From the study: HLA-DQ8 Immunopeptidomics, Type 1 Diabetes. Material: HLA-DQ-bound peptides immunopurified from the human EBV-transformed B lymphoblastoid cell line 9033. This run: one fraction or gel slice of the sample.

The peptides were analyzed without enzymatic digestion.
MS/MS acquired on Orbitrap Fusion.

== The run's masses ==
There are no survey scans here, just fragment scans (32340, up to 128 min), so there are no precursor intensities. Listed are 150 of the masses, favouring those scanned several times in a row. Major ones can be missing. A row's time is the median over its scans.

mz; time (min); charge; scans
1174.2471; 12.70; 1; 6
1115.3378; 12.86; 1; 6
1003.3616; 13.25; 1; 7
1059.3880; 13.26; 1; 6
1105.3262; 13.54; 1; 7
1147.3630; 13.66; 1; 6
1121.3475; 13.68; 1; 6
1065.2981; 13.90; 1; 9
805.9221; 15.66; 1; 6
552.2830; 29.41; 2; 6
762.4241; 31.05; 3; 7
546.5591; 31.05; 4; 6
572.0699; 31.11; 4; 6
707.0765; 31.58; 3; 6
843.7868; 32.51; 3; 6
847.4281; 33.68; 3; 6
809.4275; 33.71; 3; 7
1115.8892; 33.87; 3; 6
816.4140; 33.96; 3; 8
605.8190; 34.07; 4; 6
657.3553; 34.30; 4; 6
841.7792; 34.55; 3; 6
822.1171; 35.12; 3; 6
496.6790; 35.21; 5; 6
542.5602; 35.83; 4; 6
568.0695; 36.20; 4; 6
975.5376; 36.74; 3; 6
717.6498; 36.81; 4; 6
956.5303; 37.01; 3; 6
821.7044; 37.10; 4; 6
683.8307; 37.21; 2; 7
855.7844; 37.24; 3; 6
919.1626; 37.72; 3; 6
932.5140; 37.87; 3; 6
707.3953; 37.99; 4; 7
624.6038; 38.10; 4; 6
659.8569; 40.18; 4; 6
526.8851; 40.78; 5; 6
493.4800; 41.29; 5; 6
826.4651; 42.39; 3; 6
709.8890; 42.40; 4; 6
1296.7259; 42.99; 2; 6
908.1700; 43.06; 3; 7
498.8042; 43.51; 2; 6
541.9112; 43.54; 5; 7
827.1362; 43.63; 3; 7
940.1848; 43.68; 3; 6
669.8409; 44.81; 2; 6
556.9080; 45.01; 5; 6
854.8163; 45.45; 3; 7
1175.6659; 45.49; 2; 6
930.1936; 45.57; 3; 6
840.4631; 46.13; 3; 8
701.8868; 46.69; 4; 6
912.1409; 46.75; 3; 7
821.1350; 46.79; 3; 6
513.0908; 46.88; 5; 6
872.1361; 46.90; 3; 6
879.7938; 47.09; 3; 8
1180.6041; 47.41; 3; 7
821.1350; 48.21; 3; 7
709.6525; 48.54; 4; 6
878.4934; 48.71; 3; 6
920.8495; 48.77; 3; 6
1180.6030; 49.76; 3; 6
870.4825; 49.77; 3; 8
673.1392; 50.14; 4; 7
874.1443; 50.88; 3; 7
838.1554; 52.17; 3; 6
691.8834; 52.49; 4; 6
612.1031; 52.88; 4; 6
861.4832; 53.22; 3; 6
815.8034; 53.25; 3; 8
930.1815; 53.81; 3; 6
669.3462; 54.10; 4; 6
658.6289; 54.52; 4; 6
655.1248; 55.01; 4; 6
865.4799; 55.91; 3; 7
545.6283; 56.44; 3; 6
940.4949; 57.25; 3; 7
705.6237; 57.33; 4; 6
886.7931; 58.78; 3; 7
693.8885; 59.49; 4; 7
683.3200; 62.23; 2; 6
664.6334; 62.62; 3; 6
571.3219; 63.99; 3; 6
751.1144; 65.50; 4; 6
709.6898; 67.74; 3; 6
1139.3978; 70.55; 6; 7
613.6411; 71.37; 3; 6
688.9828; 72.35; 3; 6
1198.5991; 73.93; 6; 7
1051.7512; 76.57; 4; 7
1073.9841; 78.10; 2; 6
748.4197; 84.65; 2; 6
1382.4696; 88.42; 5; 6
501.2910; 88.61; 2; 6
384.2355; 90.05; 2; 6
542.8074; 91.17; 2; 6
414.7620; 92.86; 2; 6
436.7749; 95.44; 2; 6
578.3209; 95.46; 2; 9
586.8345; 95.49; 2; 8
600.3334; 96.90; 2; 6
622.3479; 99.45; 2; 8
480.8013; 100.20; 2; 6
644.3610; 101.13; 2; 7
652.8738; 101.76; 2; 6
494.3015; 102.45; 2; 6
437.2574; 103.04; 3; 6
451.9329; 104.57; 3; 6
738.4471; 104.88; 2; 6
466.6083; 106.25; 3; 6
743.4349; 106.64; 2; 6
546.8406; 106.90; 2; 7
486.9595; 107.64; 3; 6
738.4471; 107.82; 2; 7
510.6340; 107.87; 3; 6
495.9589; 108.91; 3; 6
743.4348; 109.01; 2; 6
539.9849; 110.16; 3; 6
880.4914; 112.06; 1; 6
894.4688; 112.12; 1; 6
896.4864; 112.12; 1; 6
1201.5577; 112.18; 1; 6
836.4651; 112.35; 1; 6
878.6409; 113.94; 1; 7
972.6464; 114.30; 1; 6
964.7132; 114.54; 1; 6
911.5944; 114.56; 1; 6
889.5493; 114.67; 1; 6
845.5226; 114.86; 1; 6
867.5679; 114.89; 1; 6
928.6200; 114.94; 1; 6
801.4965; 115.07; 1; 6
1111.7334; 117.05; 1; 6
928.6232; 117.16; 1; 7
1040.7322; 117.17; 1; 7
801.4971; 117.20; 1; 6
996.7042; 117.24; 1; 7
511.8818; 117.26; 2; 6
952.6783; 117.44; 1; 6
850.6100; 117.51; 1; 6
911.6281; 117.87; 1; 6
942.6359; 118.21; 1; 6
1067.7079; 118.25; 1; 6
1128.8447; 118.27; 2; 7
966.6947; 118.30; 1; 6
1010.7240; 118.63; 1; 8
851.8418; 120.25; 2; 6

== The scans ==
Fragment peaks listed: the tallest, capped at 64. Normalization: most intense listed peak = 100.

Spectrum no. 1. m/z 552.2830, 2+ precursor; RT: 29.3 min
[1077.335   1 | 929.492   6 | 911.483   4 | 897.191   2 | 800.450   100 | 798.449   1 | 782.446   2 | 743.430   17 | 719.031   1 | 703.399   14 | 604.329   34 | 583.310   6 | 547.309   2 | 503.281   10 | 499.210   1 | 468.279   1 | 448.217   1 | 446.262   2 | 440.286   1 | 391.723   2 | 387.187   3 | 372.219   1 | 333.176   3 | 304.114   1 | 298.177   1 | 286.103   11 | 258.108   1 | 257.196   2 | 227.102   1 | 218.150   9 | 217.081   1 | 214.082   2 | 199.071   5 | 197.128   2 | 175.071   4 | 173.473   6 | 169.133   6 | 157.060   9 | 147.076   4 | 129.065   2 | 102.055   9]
Proposed peptide: ESSPVGTAIGSV
Posterior probability: 0.98
From: Cadherin-10 (CDH10, Q9Y6N8)
Peak assignments:
446.262,y5
547.309,y6
604.329,y7
703.399,y8
800.450,y9
217.081,b2
304.114,b3
782.446,y9-H2O
199.071,b2-H2O
286.103,b3-H2O
102.055,a1
147.076,int SS-CO
157.060,int SS-H2O
169.133,int PV-CO
175.071,int SS
197.128,int PV

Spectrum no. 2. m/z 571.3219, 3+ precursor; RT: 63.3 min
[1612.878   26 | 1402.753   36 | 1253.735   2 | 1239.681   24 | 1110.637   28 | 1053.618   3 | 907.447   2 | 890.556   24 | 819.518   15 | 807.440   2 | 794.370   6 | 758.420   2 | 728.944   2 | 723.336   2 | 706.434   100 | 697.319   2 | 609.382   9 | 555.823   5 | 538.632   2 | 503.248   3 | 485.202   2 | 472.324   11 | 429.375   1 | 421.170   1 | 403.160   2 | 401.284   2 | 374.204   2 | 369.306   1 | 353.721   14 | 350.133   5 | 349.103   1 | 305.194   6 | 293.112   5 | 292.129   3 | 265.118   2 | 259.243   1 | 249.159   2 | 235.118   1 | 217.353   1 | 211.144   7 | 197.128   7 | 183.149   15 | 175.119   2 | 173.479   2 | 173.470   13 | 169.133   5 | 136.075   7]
Proposed peptide: VPIYEGYALPHAILR
Posterior probability: 0.99
From: Actin, cytoplasmic 1 (ACTB, P60709) (or a close relative)
Peak assignments:
175.119,y1
401.284,y3
472.324,y4
609.382,y5
305.194,y5++
706.434,y6
353.721,y6++
819.518,y7
890.556,y8
1053.618,y9
1110.637,y10
555.823,y10++
1239.681,y11
1402.753,y12
758.420,y13++
1612.878,y14
197.128,b2
169.133,a2
183.149,int PI-CO
211.144,int PI
235.118,int PH
265.118,int YE-CO
292.129,int GYA
293.112,int YE
350.133,int YEG
374.204,int PIY
421.170,int EGYA
503.248,int PIYE
723.336,int PIYEGY
136.075,Imm-Y

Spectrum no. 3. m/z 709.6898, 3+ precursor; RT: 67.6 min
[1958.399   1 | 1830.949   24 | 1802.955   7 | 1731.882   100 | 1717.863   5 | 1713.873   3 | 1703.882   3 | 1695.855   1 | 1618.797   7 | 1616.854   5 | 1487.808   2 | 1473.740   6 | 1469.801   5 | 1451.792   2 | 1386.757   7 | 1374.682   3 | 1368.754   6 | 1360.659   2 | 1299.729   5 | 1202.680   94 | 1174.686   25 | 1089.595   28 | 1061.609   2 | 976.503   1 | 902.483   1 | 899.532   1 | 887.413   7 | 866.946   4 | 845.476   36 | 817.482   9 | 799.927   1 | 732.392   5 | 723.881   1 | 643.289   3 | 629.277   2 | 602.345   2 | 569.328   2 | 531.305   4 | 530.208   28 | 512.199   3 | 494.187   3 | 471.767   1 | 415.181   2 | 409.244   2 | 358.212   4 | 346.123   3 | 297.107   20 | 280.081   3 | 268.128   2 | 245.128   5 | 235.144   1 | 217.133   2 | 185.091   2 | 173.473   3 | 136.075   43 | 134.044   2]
Proposed peptide: RKFHYLPFLPSTEDVYD
Posterior probability: 0.99
From: HLA class II histocompatibility antigen, DR alpha chain (HLA-DRA, P01903)
Peak assignments:
134.044,y1
297.107,y2
569.328,b4
732.392,b5
845.476,b6
471.767,b7++
1089.595,b8
1202.680,b9
1299.729,b10
1386.757,b11
1487.808,b12
1616.854,b13
1731.882,b14
1830.949,b15
1368.754,b11-H2O
1469.801,b12-H2O
799.927,b13-H2O++
1713.873,b14-H2O
817.482,a6
1174.686,a9
1703.882,a14
1802.955,a15
185.091,int PS
217.133,int PF-CO
245.128,int PF
346.123,int TED
358.212,int LPF
415.181,int PSTE
530.208,int PSTED
629.277,int PSTEDV
136.075,Imm-Y

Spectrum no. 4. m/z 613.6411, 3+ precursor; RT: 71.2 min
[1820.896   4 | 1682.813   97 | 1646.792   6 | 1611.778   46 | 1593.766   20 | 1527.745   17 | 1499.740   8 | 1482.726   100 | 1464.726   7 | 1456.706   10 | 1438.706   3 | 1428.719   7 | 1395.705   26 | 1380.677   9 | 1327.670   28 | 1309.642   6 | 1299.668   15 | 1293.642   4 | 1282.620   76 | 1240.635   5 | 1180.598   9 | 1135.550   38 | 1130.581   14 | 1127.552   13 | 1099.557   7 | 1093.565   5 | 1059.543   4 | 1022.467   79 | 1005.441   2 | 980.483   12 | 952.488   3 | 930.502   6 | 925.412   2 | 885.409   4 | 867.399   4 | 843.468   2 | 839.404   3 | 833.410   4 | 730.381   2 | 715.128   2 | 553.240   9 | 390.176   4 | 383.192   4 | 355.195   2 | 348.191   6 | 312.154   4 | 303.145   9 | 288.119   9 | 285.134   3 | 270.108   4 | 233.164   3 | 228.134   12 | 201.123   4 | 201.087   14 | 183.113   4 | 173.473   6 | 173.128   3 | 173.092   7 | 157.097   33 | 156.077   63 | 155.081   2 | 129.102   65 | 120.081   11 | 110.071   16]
Proposed peptide: GVAESLFLPRTDYSFH
Posterior probability: 0.99
From: HLA class II histocompatibility antigen, DP alpha 1 chain (HLA-DPA1, P20036)
Peak assignments:
156.077,y1
303.145,y2
390.176,y3
553.240,y4
925.412,y7
1022.467,y8
1135.550,y9
1282.620,y10
1395.705,y11
1482.726,y12
1611.778,y13
1682.813,y14
157.097,b2
228.134,b3
285.134,y2-H2O
1005.441,y8-NH3
1464.726,y12-H2O
1593.766,y13-H2O
833.410,b15-H2O++
129.102,a2
173.092,int AE-CO
173.128,int SL-CO
183.113,int SL-H2O
201.087,int AE
201.123,int SL
270.108,int AES-H2O
288.119,int AES
348.191,int SLF
110.071,Imm-H
120.081,Imm-F

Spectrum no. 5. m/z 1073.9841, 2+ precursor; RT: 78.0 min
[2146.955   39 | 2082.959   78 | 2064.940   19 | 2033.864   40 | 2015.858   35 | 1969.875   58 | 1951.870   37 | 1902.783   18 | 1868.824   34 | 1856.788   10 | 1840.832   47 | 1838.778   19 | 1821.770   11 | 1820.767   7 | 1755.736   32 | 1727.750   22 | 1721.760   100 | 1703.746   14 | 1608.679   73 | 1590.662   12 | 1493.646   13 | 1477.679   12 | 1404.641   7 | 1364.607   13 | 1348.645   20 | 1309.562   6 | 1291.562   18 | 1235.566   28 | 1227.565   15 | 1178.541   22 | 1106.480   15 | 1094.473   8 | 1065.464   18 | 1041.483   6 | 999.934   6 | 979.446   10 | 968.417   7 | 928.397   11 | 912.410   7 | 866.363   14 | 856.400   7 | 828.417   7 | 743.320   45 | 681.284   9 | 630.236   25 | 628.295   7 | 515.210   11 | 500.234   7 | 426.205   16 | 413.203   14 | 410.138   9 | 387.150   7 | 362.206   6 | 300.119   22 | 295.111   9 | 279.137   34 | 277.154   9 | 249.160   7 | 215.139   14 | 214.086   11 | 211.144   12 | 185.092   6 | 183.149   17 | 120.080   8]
Proposed peptide: LPSDSQDLGQHGLEEDFM(ox)L
Posterior probability: 0.99
From: Serglycin (SRGN, P10124)
Peak assignments:
279.137,y2
426.205,y3
1106.480,y9
1291.562,y11
1404.641,y12
2033.864,y18
211.144,b2
413.203,b4
500.234,b5
628.295,b6
743.320,b7
856.400,b8
1041.483,b10
1178.541,b11
1235.566,b12
1348.645,b13
1477.679,b14
1721.760,b16
1868.824,b17
2015.858,b18
215.139,y2-CH4SO
362.206,y3-CH4SO
1227.565,y11-CH4SO
1969.875,y18-CH4SO
1703.746,b16-H2O
1951.870,b18-CH4SO
183.149,a2
1840.832,a17
1065.464,parent-NH3++
2146.955,parent
185.092,int PS
295.111,int FM(ox)
300.119,int PSD
387.150,int PSDS
410.138,int DFM(ox)
515.210,int PSDSQ
630.236,int PSDSQD
120.080,Imm-F

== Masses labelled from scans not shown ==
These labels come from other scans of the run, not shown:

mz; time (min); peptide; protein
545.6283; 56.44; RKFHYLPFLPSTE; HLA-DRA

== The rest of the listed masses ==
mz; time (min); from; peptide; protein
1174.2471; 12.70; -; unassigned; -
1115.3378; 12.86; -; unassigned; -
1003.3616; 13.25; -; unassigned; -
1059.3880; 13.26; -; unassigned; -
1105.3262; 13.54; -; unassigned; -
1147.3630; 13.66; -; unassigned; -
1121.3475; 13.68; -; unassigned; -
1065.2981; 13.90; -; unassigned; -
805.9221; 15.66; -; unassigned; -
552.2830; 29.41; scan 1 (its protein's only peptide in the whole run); ESSPVGTAIGSV; CDH10 (rests on one peptide)
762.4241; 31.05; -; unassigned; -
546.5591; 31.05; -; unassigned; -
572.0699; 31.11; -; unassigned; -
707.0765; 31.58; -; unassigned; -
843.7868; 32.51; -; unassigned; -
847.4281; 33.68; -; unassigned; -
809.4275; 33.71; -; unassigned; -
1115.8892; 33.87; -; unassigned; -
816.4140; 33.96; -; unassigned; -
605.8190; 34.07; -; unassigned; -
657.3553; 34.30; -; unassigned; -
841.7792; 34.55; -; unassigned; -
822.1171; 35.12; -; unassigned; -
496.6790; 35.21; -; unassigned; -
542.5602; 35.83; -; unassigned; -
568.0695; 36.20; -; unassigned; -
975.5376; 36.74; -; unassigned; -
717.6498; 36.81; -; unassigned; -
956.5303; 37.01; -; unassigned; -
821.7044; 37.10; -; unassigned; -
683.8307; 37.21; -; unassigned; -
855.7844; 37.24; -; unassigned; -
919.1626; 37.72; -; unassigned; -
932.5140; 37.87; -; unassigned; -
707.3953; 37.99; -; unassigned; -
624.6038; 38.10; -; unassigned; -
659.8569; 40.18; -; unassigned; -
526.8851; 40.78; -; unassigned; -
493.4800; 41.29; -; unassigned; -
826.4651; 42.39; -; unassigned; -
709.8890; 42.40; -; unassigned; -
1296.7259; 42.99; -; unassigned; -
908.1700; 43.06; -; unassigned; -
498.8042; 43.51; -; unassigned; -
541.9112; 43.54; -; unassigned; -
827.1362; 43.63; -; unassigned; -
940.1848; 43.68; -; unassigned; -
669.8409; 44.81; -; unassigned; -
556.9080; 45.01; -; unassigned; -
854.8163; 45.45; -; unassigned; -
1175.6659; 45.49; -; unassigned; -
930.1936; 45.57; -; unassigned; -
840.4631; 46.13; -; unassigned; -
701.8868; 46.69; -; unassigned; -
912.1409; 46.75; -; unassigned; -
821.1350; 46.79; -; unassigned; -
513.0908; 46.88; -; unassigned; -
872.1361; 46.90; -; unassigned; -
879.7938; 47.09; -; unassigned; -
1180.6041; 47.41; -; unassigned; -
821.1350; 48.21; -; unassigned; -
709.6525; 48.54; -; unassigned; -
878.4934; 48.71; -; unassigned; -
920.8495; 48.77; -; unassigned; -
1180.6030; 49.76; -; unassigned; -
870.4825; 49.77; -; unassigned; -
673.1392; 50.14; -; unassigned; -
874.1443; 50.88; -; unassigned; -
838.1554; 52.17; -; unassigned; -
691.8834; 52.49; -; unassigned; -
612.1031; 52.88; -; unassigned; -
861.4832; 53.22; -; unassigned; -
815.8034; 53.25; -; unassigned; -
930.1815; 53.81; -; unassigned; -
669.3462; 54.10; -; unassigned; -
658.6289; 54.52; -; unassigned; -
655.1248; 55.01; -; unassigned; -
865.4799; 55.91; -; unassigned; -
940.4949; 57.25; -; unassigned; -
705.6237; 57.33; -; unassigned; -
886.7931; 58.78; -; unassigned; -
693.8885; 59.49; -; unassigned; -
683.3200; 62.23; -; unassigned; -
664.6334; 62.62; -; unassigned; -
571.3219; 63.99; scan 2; VPIYEGYALPHAILR; ACTB (or a close relative)
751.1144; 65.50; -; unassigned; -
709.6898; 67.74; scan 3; RKFHYLPFLPSTEDVYD; HLA-DRA
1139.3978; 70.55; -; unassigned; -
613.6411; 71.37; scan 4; GVAESLFLPRTDYSFH; HLA-DPA1
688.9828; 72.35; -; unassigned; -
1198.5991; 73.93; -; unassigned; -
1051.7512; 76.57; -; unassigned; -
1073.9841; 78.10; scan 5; LPSDSQDLGQHGLEEDFM(ox)L; SRGN
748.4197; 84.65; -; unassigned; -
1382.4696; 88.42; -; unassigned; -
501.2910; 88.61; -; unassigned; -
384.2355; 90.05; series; probably an ethoxylated polymer, one of a series 44.026 Da apart in neutral mass; -
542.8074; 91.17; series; probably an ethoxylated polymer, one of a series 44.026 Da apart in neutral mass; -
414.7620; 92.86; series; probably an ethoxylated polymer, one of a series 44.026 Da apart in neutral mass; -
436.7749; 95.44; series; probably an ethoxylated polymer, one of a series 44.026 Da apart in neutral mass; -
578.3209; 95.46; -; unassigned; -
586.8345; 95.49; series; probably an ethoxylated polymer, one of a series 44.026 Da apart in neutral mass; -
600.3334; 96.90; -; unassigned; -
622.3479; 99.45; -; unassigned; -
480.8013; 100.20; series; probably an ethoxylated polymer, one of a series 44.026 Da apart in neutral mass; -
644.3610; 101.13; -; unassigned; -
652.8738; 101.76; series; probably an ethoxylated polymer, one of a series 44.026 Da apart in neutral mass; -
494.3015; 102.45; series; probably an ethoxylated polymer, one of a series 44.026 Da apart in neutral mass; -
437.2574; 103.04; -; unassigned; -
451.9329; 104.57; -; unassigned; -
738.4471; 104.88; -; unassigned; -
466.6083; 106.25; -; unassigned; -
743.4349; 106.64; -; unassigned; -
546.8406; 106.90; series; probably an ethoxylated polymer, one of a series 44.026 Da apart in neutral mass; -
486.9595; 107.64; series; probably an ethoxylated polymer, one of a series 44.026 Da apart in neutral mass; -
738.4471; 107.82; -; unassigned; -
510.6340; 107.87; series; probably an ethoxylated polymer, one of a series 44.026 Da apart in neutral mass; -
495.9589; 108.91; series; probably an ethoxylated polymer, one of a series 44.026 Da apart in neutral mass; -
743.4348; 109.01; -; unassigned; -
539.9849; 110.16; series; probably an ethoxylated polymer, one of a series 44.026 Da apart in neutral mass; -
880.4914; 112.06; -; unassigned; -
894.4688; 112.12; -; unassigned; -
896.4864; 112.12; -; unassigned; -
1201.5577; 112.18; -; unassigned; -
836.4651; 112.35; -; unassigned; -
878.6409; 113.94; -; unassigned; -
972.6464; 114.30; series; probably an ethoxylated polymer, one of a series 44.026 Da apart in neutral mass; -
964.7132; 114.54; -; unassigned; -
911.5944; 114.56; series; probably an ethoxylated polymer, one of a series 44.026 Da apart in neutral mass; -
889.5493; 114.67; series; probably an ethoxylated polymer, one of a series 44.026 Da apart in neutral mass; -
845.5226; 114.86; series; probably an ethoxylated polymer, one of a series 44.026 Da apart in neutral mass; -
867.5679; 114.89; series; probably an ethoxylated polymer, one of a series 44.026 Da apart in neutral mass; -
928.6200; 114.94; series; probably an ethoxylated polymer, one of a series 44.026 Da apart in neutral mass; -
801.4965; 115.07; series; probably an ethoxylated polymer, one of a series 44.026 Da apart in neutral mass; -
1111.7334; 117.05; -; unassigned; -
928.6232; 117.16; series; probably an ethoxylated polymer, one of a series 44.026 Da apart in neutral mass; -
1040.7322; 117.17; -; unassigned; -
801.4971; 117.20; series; probably an ethoxylated polymer, one of a series 44.026 Da apart in neutral mass; -
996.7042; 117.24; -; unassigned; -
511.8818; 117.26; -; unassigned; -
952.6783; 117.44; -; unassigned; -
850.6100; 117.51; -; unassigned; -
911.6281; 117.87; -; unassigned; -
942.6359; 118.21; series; probably an ethoxylated polymer, one of a series 44.026 Da apart in neutral mass; -
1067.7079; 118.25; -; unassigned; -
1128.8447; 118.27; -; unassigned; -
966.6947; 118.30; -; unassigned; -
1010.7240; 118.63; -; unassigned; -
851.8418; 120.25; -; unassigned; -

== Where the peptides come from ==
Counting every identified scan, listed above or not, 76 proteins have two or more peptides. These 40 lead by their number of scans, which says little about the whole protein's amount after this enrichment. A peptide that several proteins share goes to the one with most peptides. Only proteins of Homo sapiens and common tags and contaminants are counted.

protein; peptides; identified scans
HLA class II histocompatibility antigen gamma chain (CD74, P04233); 5; 182
HLA class II histocompatibility antigen, DR alpha chain (HLA-DRA, P01903); 17; 50
Transferrin receptor protein 1 (TFRC, P02786); 20; 47
Beta-2-microglobulin (B2M, P61769); 12; 31
Actin, cytoplasmic 1 (ACTB, P60709); 10; 28
Serglycin (SRGN, P10124); 11; 27
Cochlin (COCH, O43405); 8; 15
HLA class II histocompatibility antigen, DP alpha 1 chain (HLA-DPA1, P20036); 7; 15
Legumain (LGMN, Q99538); 8; 13
Tumor necrosis factor alpha-induced protein 3 (TNFAIP3, P21580); 5; 11
Syndecan-4 (SDC4, P31431); 4; 11
C-X-C chemokine receptor type 4 (CXCR4, P61073); 4; 11
Histone H1.2 (H1-2, P16403) (or a close relative); 4; 11
Glyceraldehyde-3-phosphate dehydrogenase (GAPDH, P04406); 9; 10
Hemoglobin subunit alpha (HBA, P01966, Bos taurus), a common contaminant; 6; 10
Pro-cathepsin H (CTSH, P09668); 6; 9
Tyrosine-protein kinase Lyn (LYN, P07948); 6; 9
Pyruvate kinase PKM (PKM, P14618); 6; 8
Alpha-1-antiproteinase (SERPINA1, P34955, Bos taurus), a common contaminant; 5; 8
Alpha-2-HS-glycoprotein (AHSG, P12763, Bos taurus), a common contaminant; 4; 8
Ras-related protein Rab-7a (RAB7A, P51149); 3; 8
Leucyl-cystinyl aminopeptidase (LNPEP, Q9UIQ6); 6; 7
HLA class I histocompatibility antigen, B alpha chain (HLA-B, P01889) (or a close relative); 5; 7
Amyloid-beta precursor protein (APP, P05067); 4; 7
Phosphoglycerate kinase 1 (PGK1, P00558); 4; 6
Sodium/potassium-transporting ATPase subunit alpha-1 (ATP1A1, P05023); 4; 6
Ganglioside GM2 activator (GM2A, P17900); 4; 6
Low-density lipoprotein receptor-related protein 10 (LRP10, Q7Z4F1); 4; 6
Beta-hexosaminidase subunit beta (HEXB, P07686); 2; 6
Heat shock cognate 71 kDa protein (HSPA8, P11142); 4; 5
HLA class II histocompatibility antigen, DM alpha chain (HLA-DMA, P28067); 4; 5
Alpha-enolase (ENO1, P06733); 4; 5
Prosaposin (PSAP, P07602); 4; 5
Interferon gamma receptor 2 (IFNGR2, P38484); 4; 5
Neutral amino acid transporter A (SLC1A4, P43007) (or a close relative); 4; 5
HLA class II histocompatibility antigen, DQ alpha 1 chain (HLA-DQA1, P01909); 4; 5
Integral membrane protein 2B (ITM2B, Q9Y287); 3; 5
Gamma-aminobutyric acid receptor-associated protein-like 2 (GABARAPL2, P60520); 3; 5
L-lactate dehydrogenase B chain (LDHB, P07195) (or a close relative); 2; 5
Small ribosomal subunit protein eS28 (RPS28, P62857); 4; 4